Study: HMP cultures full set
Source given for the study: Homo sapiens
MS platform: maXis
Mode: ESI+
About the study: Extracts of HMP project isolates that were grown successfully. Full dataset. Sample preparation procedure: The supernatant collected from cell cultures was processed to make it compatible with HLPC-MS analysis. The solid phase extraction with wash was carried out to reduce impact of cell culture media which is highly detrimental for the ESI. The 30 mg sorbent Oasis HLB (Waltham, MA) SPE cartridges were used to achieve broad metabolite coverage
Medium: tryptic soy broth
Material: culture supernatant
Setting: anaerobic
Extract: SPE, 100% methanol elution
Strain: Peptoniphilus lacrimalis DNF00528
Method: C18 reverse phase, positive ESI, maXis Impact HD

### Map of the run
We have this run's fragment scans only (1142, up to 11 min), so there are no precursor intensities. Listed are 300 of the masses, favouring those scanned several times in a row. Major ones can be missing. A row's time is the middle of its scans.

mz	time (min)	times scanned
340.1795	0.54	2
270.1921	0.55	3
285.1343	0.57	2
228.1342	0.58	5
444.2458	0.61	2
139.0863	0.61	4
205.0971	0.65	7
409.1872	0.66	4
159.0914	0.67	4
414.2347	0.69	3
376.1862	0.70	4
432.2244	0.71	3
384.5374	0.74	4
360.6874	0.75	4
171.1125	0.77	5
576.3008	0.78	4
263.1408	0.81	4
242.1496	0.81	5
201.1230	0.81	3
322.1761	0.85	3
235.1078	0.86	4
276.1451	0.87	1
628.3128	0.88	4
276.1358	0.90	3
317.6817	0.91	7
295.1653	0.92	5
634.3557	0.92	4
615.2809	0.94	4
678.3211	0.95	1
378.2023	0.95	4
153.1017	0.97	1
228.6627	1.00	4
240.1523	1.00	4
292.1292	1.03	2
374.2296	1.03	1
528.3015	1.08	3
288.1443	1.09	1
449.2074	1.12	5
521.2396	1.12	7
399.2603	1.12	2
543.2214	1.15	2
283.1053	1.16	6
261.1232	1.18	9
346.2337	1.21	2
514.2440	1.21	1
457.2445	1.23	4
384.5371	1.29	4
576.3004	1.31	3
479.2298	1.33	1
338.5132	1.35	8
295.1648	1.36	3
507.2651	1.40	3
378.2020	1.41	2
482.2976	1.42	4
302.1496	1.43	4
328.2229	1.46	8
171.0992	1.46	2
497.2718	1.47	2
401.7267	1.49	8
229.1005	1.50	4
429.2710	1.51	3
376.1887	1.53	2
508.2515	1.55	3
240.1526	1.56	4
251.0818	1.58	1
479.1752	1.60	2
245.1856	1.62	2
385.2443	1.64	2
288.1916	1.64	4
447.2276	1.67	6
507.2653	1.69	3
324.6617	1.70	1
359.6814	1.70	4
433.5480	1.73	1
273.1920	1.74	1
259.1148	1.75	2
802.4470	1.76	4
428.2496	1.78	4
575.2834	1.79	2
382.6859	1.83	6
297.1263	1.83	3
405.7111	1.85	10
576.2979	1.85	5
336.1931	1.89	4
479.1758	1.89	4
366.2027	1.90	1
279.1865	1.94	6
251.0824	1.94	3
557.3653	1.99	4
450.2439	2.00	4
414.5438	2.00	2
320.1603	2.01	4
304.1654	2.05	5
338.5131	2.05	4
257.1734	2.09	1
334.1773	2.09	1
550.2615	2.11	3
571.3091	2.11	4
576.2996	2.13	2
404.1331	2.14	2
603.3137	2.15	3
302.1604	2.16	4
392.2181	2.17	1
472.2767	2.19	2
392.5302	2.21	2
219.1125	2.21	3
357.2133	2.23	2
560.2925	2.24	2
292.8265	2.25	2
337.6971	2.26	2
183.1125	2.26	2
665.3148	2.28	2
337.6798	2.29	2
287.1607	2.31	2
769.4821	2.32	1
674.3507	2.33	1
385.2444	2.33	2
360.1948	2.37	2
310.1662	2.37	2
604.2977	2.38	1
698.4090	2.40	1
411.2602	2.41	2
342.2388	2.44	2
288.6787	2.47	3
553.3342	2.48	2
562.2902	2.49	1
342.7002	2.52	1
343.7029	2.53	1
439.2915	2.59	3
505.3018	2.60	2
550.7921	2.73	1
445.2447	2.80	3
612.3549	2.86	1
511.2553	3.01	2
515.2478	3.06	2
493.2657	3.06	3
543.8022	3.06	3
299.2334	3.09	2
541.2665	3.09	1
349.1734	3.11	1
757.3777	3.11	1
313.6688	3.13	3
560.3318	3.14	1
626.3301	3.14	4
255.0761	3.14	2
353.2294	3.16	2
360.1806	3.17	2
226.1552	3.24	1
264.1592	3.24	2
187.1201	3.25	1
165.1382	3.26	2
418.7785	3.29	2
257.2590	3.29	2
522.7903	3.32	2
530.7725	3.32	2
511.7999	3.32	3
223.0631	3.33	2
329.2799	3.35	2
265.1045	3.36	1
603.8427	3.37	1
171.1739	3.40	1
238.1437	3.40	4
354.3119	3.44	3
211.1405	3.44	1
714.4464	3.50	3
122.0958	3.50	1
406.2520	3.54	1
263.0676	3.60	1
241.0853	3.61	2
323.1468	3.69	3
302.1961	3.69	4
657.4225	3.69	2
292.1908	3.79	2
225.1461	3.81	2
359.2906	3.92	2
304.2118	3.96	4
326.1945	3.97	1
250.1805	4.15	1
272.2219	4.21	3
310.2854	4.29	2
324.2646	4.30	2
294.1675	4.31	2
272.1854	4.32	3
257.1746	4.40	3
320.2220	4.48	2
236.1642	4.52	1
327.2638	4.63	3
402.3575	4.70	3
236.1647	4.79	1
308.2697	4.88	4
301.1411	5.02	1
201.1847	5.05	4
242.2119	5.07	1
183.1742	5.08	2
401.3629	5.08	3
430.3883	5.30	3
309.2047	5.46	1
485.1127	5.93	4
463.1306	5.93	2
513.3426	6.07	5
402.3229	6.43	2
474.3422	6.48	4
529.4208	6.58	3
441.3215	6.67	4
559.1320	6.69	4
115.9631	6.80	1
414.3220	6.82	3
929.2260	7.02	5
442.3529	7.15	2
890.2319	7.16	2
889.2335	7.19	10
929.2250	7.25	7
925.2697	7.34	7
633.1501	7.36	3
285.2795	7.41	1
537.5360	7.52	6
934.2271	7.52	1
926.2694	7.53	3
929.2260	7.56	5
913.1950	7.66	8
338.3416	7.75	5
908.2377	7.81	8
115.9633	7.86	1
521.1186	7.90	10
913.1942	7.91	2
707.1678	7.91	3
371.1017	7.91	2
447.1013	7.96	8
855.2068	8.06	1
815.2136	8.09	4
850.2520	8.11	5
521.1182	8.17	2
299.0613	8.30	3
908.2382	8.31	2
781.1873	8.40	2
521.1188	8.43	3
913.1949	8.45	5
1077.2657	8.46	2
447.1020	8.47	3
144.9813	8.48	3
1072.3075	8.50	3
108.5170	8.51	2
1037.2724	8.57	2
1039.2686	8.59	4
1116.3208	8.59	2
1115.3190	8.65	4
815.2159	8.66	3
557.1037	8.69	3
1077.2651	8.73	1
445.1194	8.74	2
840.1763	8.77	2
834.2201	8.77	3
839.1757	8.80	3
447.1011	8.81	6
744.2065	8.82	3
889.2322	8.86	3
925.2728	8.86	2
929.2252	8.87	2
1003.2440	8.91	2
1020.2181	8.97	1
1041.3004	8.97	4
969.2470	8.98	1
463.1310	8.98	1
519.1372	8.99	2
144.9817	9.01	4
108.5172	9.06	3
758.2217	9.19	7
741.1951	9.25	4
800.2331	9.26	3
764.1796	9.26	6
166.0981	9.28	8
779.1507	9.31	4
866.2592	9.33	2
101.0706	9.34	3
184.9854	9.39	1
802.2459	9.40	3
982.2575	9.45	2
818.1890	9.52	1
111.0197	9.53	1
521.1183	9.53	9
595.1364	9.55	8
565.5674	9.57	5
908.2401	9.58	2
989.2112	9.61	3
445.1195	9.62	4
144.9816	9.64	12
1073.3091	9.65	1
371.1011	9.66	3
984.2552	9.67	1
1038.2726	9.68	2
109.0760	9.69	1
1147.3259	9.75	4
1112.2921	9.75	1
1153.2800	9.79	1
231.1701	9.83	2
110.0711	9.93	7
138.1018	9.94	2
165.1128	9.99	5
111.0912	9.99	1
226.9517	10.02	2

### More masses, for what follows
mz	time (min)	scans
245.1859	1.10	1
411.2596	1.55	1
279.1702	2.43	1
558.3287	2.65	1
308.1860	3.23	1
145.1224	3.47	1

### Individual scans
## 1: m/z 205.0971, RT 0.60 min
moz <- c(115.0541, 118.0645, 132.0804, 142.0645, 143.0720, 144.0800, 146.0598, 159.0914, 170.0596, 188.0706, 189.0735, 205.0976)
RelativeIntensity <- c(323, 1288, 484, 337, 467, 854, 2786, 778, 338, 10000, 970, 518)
Putatively Tryptophan (C11H12N2O2, [M+H]+): C(N)(Cc1c[nH]c2ccccc12)C(=O)O The isomer O=C(O)CNCc1c[nH]c2ccccc12 fits about as well.
Peaks:
205.0976 precursor
188.0706 C11H10NO2+ (NH3 lost)
170.0596 C11H8NO+ (H2O + NH3 lost)
159.0914 C10H11N2+ (CH2O2 lost)
146.0598 C9H8NO+ (C2H5NO lost)
144.0800 C10H10N+ (CH3NO2 lost)
142.0645 C10H8N+ (CH5NO2 lost)
132.0804 C9H10N+ (C2H3NO2 lost)
118.0645 C8H8N+ (C3H5NO2 lost)
115.0541 C9H7+ (C2H6N2O2 lost)

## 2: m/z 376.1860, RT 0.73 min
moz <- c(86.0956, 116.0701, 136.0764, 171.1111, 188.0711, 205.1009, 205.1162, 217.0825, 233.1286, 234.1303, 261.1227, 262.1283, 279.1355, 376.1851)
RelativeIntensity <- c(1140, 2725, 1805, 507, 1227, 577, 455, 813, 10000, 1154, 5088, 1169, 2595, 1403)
[M+H]+ of C19H25N3O5; probably Pro-Tyr-Pro, O=C(NC(Cc1ccc(O)cc1)C(=O)N1CCCC1C(=O)O)C1CCCN1 or a near isomer.
Peaks:
376.1851 precursor
279.1355 C17H17N3O+•
261.1227 C14H17N2O3+ (C5H9NO2 lost)
233.1286 C13H17N2O2+ (C6H9NO3 lost)
217.0825 C8H13N2O5+ (C11H13N lost)
205.1162 C8H17N2O4+ (C11H9NO lost)
205.1009 C16H13+
188.0711 C11H10NO2+ (C8H16N2O3 lost)
171.1111 C8H15N2O2+
136.0764 C8H10NO+
116.0701 C5H10NO2+
86.0956 C5H12N+

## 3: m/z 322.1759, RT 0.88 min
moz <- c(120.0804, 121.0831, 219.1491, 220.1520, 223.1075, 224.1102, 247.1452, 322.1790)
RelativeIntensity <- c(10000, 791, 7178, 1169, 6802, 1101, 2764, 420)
[M+H]+ of C16H23N3O4; probably Val-Phe-Gly, CC(C)C(N)C(=O)NC(Cc1ccccc1)C(=O)NCC(=O)O or a near isomer.
Peaks:
322.1790 precursor
247.1452 C14H19N2O2+ (C2H5NO2 lost)
223.1075 C11H15N2O3+ (C5H9NO lost)
219.1491 C13H19N2O+ (C3H5NO3 lost)
120.0804 C8H10N+

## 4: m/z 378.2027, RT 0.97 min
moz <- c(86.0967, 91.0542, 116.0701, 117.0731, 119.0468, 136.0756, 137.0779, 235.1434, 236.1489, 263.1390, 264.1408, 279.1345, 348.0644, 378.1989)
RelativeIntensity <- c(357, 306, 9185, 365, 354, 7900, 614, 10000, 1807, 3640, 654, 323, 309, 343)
[M+H]+ of C19H27N3O5; probably Tyr-Val-Pro, CC(C)C(NC(=O)C(N)Cc1ccc(O)cc1)C(=O)N1CCCC1C(=O)O or a near isomer.
Peaks:
378.1989 precursor
263.1390 C14H19N2O3+ (C5H9NO2 lost)
235.1434 C13H19N2O2+ (C6H9NO3 lost)
136.0756 C8H10NO+
116.0701 C5H10NO2+

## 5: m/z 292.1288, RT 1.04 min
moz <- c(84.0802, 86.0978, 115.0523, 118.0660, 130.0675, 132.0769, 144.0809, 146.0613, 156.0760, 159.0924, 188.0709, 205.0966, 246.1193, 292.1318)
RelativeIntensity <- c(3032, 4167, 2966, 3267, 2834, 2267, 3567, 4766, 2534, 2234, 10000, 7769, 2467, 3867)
[M+H]+ of C14H17N3O4; probably NC(CO)C(=O)NC(Cc1c[nH]c2ccccc12)C(=O)O or a near isomer. Likely class: Carboxylic acids and derivatives.
Peaks:
292.1318 precursor
205.0966 C11H13N2O2+ (C3H5NO2 lost)
188.0709 C11H10NO2+ (C3H8N2O2 lost)
159.0924 C10H11N2+ (C4H7NO4 lost)
156.0760 C6H10N3O2+ (C8H8O2 lost)
144.0809 C10H10N+ (C4H8N2O4 lost)
132.0769 C4H10N3O2+ (C10H8O2 lost)
118.0660 C8H8N+ (C6H10N2O4 lost)
84.0802 C5H10N+

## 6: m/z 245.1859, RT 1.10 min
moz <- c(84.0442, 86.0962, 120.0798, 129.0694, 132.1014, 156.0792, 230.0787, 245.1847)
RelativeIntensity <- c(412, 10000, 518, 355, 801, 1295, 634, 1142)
[M+H]+ of C12H24N2O3; probably Leucylleucine, CC(C)CC(N)C(=O)NC(CC(C)C)C(=O)O or a near isomer.
Peaks:
245.1847 precursor
132.1014 C6H14NO2+ (C6H11NO lost)
120.0798 C8H10N+
86.0962 C5H12N+ (C7H13NO3 lost)
84.0442 C4H6NO+ (C8H19NO2 lost)

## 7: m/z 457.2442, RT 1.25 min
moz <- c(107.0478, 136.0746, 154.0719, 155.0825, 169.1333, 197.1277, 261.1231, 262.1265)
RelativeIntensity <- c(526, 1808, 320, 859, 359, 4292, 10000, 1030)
Tentatively Mabetailiamide, CC(C)C1NC(=O)C2CCCN2C(=O)C(Cc2ccc(O)cc2)NC(=O)C2CCCN2C1=O or a related isomer (C24H32N4O5, [M+H]+).
Peaks:
261.1231 C14H17N2O3+ (C10H16N2O2 lost)
197.1277 C10H17N2O2+
136.0746 C8H10NO+

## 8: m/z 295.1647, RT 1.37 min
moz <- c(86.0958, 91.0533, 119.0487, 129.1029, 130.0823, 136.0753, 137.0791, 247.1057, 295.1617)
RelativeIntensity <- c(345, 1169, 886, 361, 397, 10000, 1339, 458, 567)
[M+H]+ of C15H22N2O4: H-Tyr-Leu-OH, CC(C)CC(NC(=O)C(N)Cc1ccc(O)cc1)C(=O)O, or an isomer much like it. Likely class: Carboxylic acids and derivatives.
Peaks:
295.1617 precursor
247.1057 C13H15N2O3+
136.0753 C8H10NO+ (C7H13NO3 lost)
119.0487 C8H7O+ (C7H16N2O3 lost)
91.0533 C7H7+
Chance of each structure for C15H22N2O4 [M+H]+:
0.39 H-Tyr-Leu-OH, CC(C)CC(NC(=O)C(N)Cc1ccc(O)cc1)C(=O)O
0.09 H-Tyr-Ile-OH, CCC(C)C(NC(=O)C(N)Cc1ccc(O)cc1)C(=O)O
0.52 other

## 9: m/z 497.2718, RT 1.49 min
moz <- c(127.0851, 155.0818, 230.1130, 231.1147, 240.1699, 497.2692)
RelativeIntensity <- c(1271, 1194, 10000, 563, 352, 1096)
Tentatively CCC(C)C(NC(=O)C1CCCN1C(=O)CN)C(=O)N1CCCC1C(=O)NC(CC(N)=O)C(=O)O or a related isomer (C22H36N6O7, [M+H]+).
Peaks:
230.1130 C9H16N3O4+
155.0818 C7H11N2O2+

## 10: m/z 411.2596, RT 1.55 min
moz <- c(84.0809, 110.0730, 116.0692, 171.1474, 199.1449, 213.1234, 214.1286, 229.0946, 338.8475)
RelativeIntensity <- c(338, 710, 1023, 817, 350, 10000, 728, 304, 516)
[M+H]+ of C20H34N4O5; probably CC(C)C(N)C(=O)NC(C(=O)N1CCCC1C(=O)N1CCCC1C(=O)O)C(C)C or a near isomer.
Peaks:
213.1234 C10H17N2O3+ (C10H18N2O2 lost)
171.1474 C9H19N2O+

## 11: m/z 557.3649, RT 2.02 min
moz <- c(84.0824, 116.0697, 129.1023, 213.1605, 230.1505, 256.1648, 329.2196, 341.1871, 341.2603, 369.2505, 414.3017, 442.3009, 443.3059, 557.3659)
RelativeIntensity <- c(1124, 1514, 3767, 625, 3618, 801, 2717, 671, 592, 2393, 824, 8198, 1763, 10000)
Tentatively CCC(C)C(NC(=O)C(NC(=O)C(CCCCN)NC(=O)C(N)C(C)O)C(C)C)C(=O)N1CCCC1C(=O)O or a related isomer (C26H48N6O7, [M+H]+).
Peaks:
557.3659 precursor
442.3009 C21H40N5O5+ (C5H9NO2 lost)
256.1648 C12H22N3O3+
213.1605 C11H21N2O2+
129.1023 C6H13N2O+
116.0697 C5H10NO2+
Chance of each structure for C26H48N6O7 [M+H]+:
0.16 CCC(C)C(NC(=O)C(NC(=O)C(CCCCN)NC(=O)C(N)C(C)O)C(C)C)C(=O)N1CCCC1C(=O)O
0.84 other

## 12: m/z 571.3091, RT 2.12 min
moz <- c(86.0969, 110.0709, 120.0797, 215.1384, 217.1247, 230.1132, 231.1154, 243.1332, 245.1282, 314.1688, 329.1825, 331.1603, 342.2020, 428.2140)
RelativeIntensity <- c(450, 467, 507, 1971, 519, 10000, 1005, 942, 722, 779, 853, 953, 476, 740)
Tentatively CCC(C)C(NC(=O)C(N)CCC(=O)O)C(=O)NC(C(=O)N1CCCC1C(=O)NC(CC(N)=O)C(=O)O)C(C)C or a related isomer (C25H42N6O9, [M+H]+).
Peaks:
342.2020 C16H28N3O5+
331.1603 C13H23N4O6+
245.1282 C14H17N2O2+
230.1132 C9H16N3O4+
215.1384 C10H19N2O3+
120.0797 C8H10N+
110.0709 C5H8N3+
86.0969 C5H12N+
Chance of each structure for C25H42N6O9 [M+H]+:
0.13 CCC(C)C(NC(=O)C(N)CCC(=O)O)C(=O)NC(C(=O)N1CCCC1C(=O)NC(CC(N)=O)C(=O)O)C(C)C
0.87 other

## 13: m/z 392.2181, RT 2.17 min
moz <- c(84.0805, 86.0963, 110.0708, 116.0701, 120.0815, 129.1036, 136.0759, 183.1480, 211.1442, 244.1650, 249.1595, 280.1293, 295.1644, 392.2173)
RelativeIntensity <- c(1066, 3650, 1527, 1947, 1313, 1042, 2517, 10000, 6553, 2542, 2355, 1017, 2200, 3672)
Tentatively Pro-Leu-Tyr, CC(C)CC(NC(=O)C1CCCN1)C(=O)NC(Cc1ccc(O)cc1)C(=O)O or a related isomer (C20H29N3O5, [M+H]+).
Peaks:
392.2173 precursor
295.1644 C15H23N2O4+ (C5H7NO lost)
280.1293 C13H18N3O4+ (C7H12O lost)
249.1595 C14H21N2O2+ (C6H9NO3 lost)
244.1650 C11H22N3O3+ (C9H8O2 lost)
211.1442 C11H19N2O2+ (C9H11NO3 lost)
183.1480 C10H19N2O+
136.0759 C8H10NO+
120.0815 C8H10N+
116.0701 C5H10NO2+
110.0708 C5H8N3+
86.0963 C5H12N+
84.0805 C5H10N+
Chance of each structure for C20H29N3O5 [M+H]+:
0.13 Pro-Leu-Tyr, CC(C)CC(NC(=O)C1CCCN1)C(=O)NC(Cc1ccc(O)cc1)C(=O)O
0.07 Pro-Ile-Tyr, CCC(C)C(NC(=O)C1CCCN1)C(=O)NC(Cc1ccc(O)cc1)C(=O)O
0.80 other

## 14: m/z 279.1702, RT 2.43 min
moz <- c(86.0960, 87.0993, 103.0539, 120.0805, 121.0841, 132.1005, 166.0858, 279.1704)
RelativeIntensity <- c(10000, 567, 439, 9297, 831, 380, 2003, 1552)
C15H22N2O3, seen as [M+H]+. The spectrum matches H-Leu-Phe-OH, CC(C)CC(N)C(=O)NC(Cc1ccccc1)C(=O)O (MSI level 2). Isomers are not excluded.
Peaks:
279.1704 precursor
166.0858 C9H12NO2+ (C6H11NO lost)
120.0805 C8H10N+ (C7H13NO3 lost)
103.0539 C8H7+ (C7H16N2O3 lost)
86.0960 C5H12N+ (C10H11NO3 lost)

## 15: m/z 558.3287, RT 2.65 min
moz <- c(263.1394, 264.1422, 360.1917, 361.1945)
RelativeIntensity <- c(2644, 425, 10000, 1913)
[M+H]+ of C29H43N5O6; probably CC(C)C(N)C(=O)NC(C(=O)N1CCCC1C(=O)N1CCCC1C(=O)NC(Cc1ccccc1)C(=O)O)C(C)C or a near isomer. Likely class: Polypeptides.
Peaks:
360.1917 C19H26N3O4+ (C10H18N2O2 lost)
263.1394 C14H19N2O3+

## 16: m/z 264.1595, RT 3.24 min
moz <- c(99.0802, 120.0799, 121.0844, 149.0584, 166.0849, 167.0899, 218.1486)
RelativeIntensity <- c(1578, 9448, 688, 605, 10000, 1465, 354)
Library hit: Phe-C6:0; C15H21NO3; [M+H]+; CCCCCC(=O)NC(Cc1ccccc1)C(=O)O.
Peaks:
166.0849 C9H12NO2+ from *NC(Cc1ccccc1)C(=O)O
149.0584 C9H9O2+ from *C(Cc1ccccc1)C(=O)O
120.0799 C8H10N+ phenylalanine immonium
99.0802 C6H11O+ from *C(=O)CCCCC

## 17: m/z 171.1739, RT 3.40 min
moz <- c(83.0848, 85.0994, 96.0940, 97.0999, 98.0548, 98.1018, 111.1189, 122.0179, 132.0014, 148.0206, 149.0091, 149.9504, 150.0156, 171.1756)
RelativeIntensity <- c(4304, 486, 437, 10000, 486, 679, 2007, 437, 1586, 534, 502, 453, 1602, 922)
Tentatively 2-Undecanone, CCCCCCCCCC(C)=O (C11H22O, [M+H]+).
Peaks:
171.1756 precursor
97.0999 C7H13+ (C4H10O lost)
83.0848 C6H11+ (C5H12O lost)
Chance of each structure for C11H22O [M+H]+:
0.58 2-Undecanone, CCCCCCCCCC(C)=O
0.42 other

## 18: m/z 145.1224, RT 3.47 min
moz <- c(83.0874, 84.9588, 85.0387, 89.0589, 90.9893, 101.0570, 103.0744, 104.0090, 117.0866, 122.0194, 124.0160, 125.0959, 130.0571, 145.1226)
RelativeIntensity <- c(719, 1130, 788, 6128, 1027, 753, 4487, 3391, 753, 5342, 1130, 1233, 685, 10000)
Tentatively octanoate, CCCCCCCC(=O)O (C8H16O2, [M+H]+).

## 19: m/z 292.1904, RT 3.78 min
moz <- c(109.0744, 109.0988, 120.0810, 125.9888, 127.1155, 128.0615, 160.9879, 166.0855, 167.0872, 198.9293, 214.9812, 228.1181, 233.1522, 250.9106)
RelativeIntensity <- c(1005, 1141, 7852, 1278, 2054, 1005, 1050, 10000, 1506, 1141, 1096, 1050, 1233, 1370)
[M+H]+ of C17H25NO3; probably Phe-C8:0, CCCCCCCC(=O)NC(Cc1ccccc1)C(=O)O or a near isomer. Likely class: Carboxylic acids and derivatives. This scan alone may not settle the call.
Peaks:
233.1522 C15H21O2+ (C2H5NO lost)
166.0855 C9H12NO2+ (C8H14O lost)
128.0615 C10H8+•
120.0810 C8H10N+ (C9H16O3 lost)
Chance of each structure for C17H25NO3 [M+H]+:
0.38 Phe-C8:0, CCCCCCCC(=O)NC(Cc1ccccc1)C(=O)O
0.62 other

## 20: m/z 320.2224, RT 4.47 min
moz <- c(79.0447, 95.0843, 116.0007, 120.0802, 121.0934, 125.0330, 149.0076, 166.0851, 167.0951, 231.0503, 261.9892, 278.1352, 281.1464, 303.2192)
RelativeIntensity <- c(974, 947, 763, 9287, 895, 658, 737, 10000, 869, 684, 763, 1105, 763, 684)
[M+H]+ of C19H29NO3; probably Phe-C10:0, CCCCCCCCCC(=O)NC(Cc1ccccc1)C(=O)O or a near isomer. Likely class: Carboxylic acids and derivatives.
Peaks:
166.0851 C9H12NO2+ (C10H18O lost)
120.0802 C8H10N+
95.0843 C7H11+
Chance of each structure for C19H29NO3 [M+H]+:
0.43 Phe-C10:0, CCCCCCCCCC(=O)NC(Cc1ccccc1)C(=O)O
0.04 2-(3,7-dimethyloctanoylamino)-3-phenylpropanoic acid, CC(C)CCCC(C)CC(=O)NC(Cc1ccccc1)C(=O)O
0.53 other

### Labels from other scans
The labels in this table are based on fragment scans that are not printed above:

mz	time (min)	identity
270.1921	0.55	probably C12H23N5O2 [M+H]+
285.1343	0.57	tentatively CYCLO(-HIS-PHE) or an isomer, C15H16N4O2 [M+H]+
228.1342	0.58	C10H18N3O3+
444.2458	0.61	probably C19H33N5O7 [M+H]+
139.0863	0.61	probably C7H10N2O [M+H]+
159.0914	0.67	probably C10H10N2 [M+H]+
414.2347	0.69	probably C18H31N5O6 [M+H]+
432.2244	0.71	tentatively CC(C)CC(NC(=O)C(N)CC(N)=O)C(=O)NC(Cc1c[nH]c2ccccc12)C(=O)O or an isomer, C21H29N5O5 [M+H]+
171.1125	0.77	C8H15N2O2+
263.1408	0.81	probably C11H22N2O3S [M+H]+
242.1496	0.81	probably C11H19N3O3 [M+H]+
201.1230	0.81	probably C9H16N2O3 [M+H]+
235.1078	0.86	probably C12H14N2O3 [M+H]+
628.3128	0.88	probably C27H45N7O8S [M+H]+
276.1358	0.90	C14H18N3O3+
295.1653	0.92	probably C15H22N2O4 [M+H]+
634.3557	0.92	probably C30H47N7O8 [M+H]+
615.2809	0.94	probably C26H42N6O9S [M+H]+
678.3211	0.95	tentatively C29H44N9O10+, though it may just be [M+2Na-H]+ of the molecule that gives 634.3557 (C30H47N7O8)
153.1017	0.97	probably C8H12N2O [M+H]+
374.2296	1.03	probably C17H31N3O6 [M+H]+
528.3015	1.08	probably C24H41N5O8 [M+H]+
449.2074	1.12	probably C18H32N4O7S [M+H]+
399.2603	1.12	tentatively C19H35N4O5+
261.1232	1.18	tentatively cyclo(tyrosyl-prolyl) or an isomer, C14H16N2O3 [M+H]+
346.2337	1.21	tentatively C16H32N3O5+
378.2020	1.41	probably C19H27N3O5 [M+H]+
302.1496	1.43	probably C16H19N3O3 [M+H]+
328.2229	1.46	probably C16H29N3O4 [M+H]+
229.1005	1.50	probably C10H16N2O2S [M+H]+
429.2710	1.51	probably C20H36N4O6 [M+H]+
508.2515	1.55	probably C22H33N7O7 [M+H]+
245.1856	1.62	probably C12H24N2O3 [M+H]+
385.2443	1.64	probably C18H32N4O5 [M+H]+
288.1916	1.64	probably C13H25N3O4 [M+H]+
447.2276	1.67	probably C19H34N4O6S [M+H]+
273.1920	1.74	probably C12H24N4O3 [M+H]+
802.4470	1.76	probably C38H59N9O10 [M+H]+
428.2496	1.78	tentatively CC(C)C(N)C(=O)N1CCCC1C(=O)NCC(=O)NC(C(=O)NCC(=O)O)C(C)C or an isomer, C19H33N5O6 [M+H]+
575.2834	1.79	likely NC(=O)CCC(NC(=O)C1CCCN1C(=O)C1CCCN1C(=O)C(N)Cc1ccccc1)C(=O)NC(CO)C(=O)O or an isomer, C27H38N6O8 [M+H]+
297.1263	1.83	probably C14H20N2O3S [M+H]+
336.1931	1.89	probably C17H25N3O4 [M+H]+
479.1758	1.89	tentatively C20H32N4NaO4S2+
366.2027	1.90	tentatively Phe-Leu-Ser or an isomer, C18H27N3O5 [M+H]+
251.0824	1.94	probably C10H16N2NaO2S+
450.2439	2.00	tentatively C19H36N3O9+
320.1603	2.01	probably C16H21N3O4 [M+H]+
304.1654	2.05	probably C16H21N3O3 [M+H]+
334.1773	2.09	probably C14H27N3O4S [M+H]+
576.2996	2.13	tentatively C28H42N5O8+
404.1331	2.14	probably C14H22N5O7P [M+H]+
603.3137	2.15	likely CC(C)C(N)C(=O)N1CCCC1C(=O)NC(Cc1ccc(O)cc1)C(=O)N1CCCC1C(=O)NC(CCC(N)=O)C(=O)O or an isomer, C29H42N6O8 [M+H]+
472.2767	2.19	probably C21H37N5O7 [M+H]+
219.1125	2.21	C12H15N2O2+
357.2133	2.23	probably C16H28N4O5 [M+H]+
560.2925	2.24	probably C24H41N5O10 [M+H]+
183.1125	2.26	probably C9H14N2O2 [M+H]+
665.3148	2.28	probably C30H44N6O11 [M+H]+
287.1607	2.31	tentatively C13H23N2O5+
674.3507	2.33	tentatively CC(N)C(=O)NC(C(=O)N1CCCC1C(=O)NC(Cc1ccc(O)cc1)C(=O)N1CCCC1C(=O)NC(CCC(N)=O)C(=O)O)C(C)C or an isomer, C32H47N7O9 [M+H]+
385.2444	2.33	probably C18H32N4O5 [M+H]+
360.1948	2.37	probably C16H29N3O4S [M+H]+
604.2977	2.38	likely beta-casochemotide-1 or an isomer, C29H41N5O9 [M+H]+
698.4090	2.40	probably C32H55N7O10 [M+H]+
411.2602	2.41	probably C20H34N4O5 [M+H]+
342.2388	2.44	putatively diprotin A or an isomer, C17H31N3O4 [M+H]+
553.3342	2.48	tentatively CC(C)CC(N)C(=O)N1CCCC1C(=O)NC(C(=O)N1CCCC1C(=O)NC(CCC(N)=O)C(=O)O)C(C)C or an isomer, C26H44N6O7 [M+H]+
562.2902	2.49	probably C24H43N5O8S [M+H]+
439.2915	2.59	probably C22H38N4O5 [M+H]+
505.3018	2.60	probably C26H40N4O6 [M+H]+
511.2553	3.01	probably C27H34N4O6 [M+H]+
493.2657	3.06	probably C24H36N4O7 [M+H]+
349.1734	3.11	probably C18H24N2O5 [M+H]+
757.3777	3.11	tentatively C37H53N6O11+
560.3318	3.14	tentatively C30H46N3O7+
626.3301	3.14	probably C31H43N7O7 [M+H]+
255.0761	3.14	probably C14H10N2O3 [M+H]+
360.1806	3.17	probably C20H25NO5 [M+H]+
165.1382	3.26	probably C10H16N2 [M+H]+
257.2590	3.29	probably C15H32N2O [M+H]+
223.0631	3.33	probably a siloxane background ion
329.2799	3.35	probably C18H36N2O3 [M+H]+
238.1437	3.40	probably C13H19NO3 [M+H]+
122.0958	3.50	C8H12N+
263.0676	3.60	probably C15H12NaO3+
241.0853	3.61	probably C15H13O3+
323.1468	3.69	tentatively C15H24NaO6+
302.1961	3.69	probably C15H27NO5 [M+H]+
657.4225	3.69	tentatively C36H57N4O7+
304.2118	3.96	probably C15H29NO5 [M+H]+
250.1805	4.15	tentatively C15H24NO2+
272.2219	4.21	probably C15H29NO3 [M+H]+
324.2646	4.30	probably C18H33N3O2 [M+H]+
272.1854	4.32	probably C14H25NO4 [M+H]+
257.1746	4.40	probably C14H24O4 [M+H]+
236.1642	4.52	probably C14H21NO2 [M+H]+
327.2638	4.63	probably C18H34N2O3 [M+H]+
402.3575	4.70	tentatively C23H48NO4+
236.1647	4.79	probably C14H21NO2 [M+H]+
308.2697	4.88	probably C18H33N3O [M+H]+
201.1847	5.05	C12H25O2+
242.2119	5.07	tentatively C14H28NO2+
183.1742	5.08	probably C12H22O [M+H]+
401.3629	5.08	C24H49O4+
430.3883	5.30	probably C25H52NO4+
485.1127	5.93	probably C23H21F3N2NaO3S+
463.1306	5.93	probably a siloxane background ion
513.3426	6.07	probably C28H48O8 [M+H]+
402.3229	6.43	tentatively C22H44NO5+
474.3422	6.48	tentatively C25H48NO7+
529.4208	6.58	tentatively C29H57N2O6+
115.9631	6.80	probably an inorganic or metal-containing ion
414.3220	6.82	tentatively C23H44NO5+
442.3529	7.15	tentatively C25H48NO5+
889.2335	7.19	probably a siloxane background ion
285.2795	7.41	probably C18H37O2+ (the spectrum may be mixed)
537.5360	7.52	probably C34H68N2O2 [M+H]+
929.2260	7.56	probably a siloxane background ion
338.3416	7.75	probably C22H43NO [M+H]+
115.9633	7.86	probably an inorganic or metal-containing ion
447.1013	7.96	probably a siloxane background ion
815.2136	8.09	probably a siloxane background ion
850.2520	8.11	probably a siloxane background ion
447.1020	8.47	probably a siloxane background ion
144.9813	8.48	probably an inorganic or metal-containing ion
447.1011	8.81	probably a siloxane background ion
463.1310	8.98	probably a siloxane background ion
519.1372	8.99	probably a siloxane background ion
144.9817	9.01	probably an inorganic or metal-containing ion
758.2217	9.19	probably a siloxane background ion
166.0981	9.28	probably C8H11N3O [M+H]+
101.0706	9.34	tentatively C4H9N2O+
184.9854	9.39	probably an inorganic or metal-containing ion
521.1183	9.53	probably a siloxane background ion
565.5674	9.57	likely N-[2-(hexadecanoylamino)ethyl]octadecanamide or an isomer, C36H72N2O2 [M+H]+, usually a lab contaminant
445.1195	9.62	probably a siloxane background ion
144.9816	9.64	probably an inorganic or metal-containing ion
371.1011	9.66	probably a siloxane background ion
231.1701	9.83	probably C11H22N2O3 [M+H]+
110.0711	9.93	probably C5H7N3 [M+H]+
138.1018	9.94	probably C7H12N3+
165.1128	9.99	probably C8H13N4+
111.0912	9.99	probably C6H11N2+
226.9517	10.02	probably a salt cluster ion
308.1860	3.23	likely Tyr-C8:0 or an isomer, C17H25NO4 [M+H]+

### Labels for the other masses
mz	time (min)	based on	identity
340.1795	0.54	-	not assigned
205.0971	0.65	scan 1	putatively Tryptophan or an isomer, C11H12N2O2 [M+H]+
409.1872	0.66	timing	probably [2M+H]+ of the molecule that gives 205.0971 (putatively Tryptophan or an isomer)
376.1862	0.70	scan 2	likely Pro-Tyr-Pro or an isomer, C19H25N3O5 [M+H]+
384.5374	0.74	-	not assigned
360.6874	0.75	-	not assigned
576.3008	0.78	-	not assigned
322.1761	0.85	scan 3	likely Val-Phe-Gly or an isomer, C16H23N3O4 [M+H]+
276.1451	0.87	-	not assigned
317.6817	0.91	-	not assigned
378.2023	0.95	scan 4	likely Tyr-Val-Pro or an isomer, C19H27N3O5 [M+H]+
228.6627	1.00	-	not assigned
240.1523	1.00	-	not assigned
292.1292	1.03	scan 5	likely NC(CO)C(=O)NC(Cc1c[nH]c2ccccc12)C(=O)O or an isomer, C14H17N3O4 [M+H]+
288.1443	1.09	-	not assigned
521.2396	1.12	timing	probably [2M+H]+ of the molecule that gives 261.1232 (tentatively cyclo(tyrosyl-prolyl) or an isomer)
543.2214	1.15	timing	probably [2M+Na]+ of the molecule that gives 261.1232 (tentatively cyclo(tyrosyl-prolyl) or an isomer)
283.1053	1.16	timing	probably [M+Na]+ of the molecule that gives 261.1232 (tentatively cyclo(tyrosyl-prolyl) or an isomer)
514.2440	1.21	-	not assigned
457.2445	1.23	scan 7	tentatively Mabetailiamide or an isomer, C24H32N4O5 [M+H]+
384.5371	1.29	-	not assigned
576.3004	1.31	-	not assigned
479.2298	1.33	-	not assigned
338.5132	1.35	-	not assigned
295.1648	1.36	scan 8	H-Tyr-Leu-OH or an isomer, C15H22N2O4 [M+H]+
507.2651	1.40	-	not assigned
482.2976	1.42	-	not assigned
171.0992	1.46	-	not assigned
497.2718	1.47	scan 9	tentatively CCC(C)C(NC(=O)C1CCCN1C(=O)CN)C(=O)N1CCCC1C(=O)NC(CC(N)=O)C(=O)O or an isomer, C22H36N6O7 [M+H]+
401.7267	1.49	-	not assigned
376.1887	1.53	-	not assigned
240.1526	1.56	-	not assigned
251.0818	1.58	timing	probably [M+Na]+ of the molecule that gives 229.1005 (C10H16N2O2S)
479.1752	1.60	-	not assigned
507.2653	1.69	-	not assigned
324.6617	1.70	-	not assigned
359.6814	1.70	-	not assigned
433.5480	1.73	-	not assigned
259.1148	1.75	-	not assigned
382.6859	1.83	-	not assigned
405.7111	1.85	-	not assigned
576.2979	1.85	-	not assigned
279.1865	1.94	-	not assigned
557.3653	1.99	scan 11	tentatively CCC(C)C(NC(=O)C(NC(=O)C(CCCCN)NC(=O)C(N)C(C)O)C(C)C)C(=O)N1CCCC1C(=O)O or an isomer, C26H48N6O7 [M+H]+
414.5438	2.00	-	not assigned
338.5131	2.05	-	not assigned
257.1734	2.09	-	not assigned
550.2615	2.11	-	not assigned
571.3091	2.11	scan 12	tentatively CCC(C)C(NC(=O)C(N)CCC(=O)O)C(=O)NC(C(=O)N1CCCC1C(=O)NC(CC(N)=O)C(=O)O)C(C)C or an isomer, C25H42N6O9 [M+H]+
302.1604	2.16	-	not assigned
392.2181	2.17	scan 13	tentatively Pro-Leu-Tyr or an isomer, C20H29N3O5 [M+H]+
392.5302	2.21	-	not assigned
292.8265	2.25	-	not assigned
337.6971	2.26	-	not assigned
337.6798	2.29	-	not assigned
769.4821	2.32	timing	probably [2M+H]+ of the molecule that gives 385.2444 (C18H32N4O5)
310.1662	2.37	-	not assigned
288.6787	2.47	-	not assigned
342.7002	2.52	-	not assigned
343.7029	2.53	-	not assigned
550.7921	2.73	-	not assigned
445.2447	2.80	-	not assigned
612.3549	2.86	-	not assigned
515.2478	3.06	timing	probably [M+Na]+ of the molecule that gives 493.2657 (C24H36N4O7)
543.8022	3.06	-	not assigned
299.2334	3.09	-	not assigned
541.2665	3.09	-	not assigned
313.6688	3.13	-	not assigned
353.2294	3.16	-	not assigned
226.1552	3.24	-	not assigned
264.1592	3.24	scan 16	putatively Phe-C6:0, C15H21NO3 [M+H]+
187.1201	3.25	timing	probably [M+Na]+ of the molecule that gives 165.1382 (C10H16N2)
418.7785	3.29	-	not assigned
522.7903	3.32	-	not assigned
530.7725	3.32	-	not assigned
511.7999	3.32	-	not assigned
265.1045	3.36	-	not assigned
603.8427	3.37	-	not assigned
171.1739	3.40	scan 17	tentatively 2-Undecanone, C11H22O [M+H]+
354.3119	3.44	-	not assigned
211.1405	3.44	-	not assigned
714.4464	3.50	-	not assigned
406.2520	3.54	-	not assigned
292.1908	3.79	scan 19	likely Phe-C8:0 or an isomer, C17H25NO3 [M+H]+
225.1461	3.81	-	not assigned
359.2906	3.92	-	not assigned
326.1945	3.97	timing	probably [M+Na]+ of the molecule that gives 304.2118 (C15H29NO5)
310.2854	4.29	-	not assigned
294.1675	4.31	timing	probably [M+Na]+ of the molecule that gives 272.1854 (C14H25NO4)
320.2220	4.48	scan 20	likely Phe-C10:0 or an isomer, C19H29NO3 [M+H]+
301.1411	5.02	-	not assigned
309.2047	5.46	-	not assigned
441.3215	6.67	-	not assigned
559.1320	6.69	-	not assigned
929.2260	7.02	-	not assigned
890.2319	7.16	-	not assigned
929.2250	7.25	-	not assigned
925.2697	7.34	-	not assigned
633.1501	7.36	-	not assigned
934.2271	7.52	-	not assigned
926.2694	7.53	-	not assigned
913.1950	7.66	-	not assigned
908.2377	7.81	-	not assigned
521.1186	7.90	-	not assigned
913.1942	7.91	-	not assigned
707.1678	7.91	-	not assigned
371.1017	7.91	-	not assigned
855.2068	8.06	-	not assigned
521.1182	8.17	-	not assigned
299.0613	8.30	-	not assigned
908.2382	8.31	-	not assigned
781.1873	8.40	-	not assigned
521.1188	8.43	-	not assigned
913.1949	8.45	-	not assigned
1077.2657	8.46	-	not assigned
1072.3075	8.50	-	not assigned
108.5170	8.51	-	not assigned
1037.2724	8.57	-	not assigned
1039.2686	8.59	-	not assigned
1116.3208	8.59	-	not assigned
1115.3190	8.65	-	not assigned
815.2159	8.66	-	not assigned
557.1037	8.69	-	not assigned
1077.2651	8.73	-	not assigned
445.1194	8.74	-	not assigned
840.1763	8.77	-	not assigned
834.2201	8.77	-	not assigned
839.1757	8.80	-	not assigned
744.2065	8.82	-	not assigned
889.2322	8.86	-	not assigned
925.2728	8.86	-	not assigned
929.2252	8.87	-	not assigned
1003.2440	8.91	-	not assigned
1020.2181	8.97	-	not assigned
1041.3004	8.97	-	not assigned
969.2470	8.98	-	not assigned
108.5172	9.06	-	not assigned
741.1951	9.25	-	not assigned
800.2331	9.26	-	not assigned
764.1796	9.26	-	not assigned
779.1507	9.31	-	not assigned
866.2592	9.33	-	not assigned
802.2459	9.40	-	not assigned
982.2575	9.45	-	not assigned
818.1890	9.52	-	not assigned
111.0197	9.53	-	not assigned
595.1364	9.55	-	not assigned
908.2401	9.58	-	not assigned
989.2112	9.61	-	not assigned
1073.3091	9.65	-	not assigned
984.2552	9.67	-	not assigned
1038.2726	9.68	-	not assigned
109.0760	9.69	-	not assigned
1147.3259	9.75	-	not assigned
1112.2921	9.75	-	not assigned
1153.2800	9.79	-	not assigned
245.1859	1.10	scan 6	likely Leucylleucine or an isomer, C12H24N2O3 [M+H]+
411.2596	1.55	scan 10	likely CC(C)C(N)C(=O)NC(C(=O)N1CCCC1C(=O)N1CCCC1C(=O)O)C(C)C or an isomer, C20H34N4O5 [M+H]+
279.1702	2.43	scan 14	putatively H-Leu-Phe-OH or an isomer, C15H22N2O3 [M+H]+
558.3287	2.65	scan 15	likely CC(C)C(N)C(=O)NC(C(=O)N1CCCC1C(=O)N1CCCC1C(=O)NC(Cc1ccccc1)C(=O)O)C(C)C or an isomer, C29H43N5O6 [M+H]+
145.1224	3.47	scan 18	tentatively octanoate, C8H16O2 [M+H]+

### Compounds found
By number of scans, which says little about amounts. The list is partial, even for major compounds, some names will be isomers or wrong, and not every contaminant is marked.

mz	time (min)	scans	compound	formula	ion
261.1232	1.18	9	tentatively cyclo(tyrosyl-prolyl) or an isomer	C14H16N2O3	[M+H]+
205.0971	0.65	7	putatively Tryptophan or an isomer	C11H12N2O2	[M+H]+
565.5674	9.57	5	likely N-[2-(hexadecanoylamino)ethyl]octadecanamide or an isomer, usually a lab contaminant	C36H72N2O2	[M+H]+
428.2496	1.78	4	tentatively CC(C)C(N)C(=O)N1CCCC1C(=O)NCC(=O)NC(C(=O)NCC(=O)O)C(C)C or an isomer	C19H33N5O6	[M+H]+
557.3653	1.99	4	tentatively CCC(C)C(NC(=O)C(NC(=O)C(CCCCN)NC(=O)C(N)C(C)O)C(C)C)C(=O)N1CCCC1C(=O)O or an isomer	C26H48N6O7	[M+H]+
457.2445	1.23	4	tentatively Mabetailiamide or an isomer	C24H32N4O5	[M+H]+
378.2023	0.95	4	likely Tyr-Val-Pro or an isomer	C19H27N3O5	[M+H]+
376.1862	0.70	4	likely Pro-Tyr-Pro or an isomer	C19H25N3O5	[M+H]+
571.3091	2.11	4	tentatively CCC(C)C(NC(=O)C(N)CCC(=O)O)C(=O)NC(C(=O)N1CCCC1C(=O)NC(CC(N)=O)C(=O)O)C(C)C or an isomer	C25H42N6O9	[M+H]+
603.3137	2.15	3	likely CC(C)C(N)C(=O)N1CCCC1C(=O)NC(Cc1ccc(O)cc1)C(=O)N1CCCC1C(=O)NC(CCC(N)=O)C(=O)O or an isomer	C29H42N6O8	[M+H]+
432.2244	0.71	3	tentatively CC(C)CC(NC(=O)C(N)CC(N)=O)C(=O)NC(Cc1c[nH]c2ccccc12)C(=O)O or an isomer	C21H29N5O5	[M+H]+
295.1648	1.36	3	H-Tyr-Leu-OH or an isomer	C15H22N2O4	[M+H]+
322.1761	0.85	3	likely Val-Phe-Gly or an isomer	C16H23N3O4	[M+H]+
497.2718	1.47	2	tentatively CCC(C)C(NC(=O)C1CCCN1C(=O)CN)C(=O)N1CCCC1C(=O)NC(CC(N)=O)C(=O)O or an isomer	C22H36N6O7	[M+H]+
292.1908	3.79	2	likely Phe-C8:0 or an isomer	C17H25NO3	[M+H]+
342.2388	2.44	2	putatively diprotin A or an isomer	C17H31N3O4	[M+H]+
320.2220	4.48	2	likely Phe-C10:0 or an isomer	C19H29NO3	[M+H]+
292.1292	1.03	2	likely NC(CO)C(=O)NC(Cc1c[nH]c2ccccc12)C(=O)O or an isomer	C14H17N3O4	[M+H]+
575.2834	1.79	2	likely NC(=O)CCC(NC(=O)C1CCCN1C(=O)C1CCCN1C(=O)C(N)Cc1ccccc1)C(=O)NC(CO)C(=O)O or an isomer	C27H38N6O8	[M+H]+
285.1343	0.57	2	tentatively CYCLO(-HIS-PHE) or an isomer	C15H16N4O2	[M+H]+
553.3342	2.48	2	tentatively CC(C)CC(N)C(=O)N1CCCC1C(=O)NC(C(=O)N1CCCC1C(=O)NC(CCC(N)=O)C(=O)O)C(C)C or an isomer	C26H44N6O7	[M+H]+
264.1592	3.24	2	putatively Phe-C6:0	C15H21NO3	[M+H]+
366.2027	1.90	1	tentatively Phe-Leu-Ser or an isomer	C18H27N3O5	[M+H]+
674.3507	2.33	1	tentatively CC(N)C(=O)NC(C(=O)N1CCCC1C(=O)NC(Cc1ccc(O)cc1)C(=O)N1CCCC1C(=O)NC(CCC(N)=O)C(=O)O)C(C)C or an isomer	C32H47N7O9	[M+H]+
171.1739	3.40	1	tentatively 2-Undecanone	C11H22O	[M+H]+
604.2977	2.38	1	likely beta-casochemotide-1 or an isomer	C29H41N5O9	[M+H]+
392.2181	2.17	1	tentatively Pro-Leu-Tyr or an isomer	C20H29N3O5	[M+H]+
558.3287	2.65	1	likely CC(C)C(N)C(=O)NC(C(=O)N1CCCC1C(=O)N1CCCC1C(=O)NC(Cc1ccccc1)C(=O)O)C(C)C or an isomer	C29H43N5O6	[M+H]+
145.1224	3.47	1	tentatively octanoate	C8H16O2	[M+H]+
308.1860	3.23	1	likely Tyr-C8:0 or an isomer	C17H25NO4	[M+H]+
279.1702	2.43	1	putatively H-Leu-Phe-OH or an isomer	C15H22N2O3	[M+H]+
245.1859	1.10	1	likely Leucylleucine or an isomer	C12H24N2O3	[M+H]+
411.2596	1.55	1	likely CC(C)C(N)C(=O)NC(C(=O)N1CCCC1C(=O)N1CCCC1C(=O)O)C(C)C or an isomer	C20H34N4O5	[M+H]+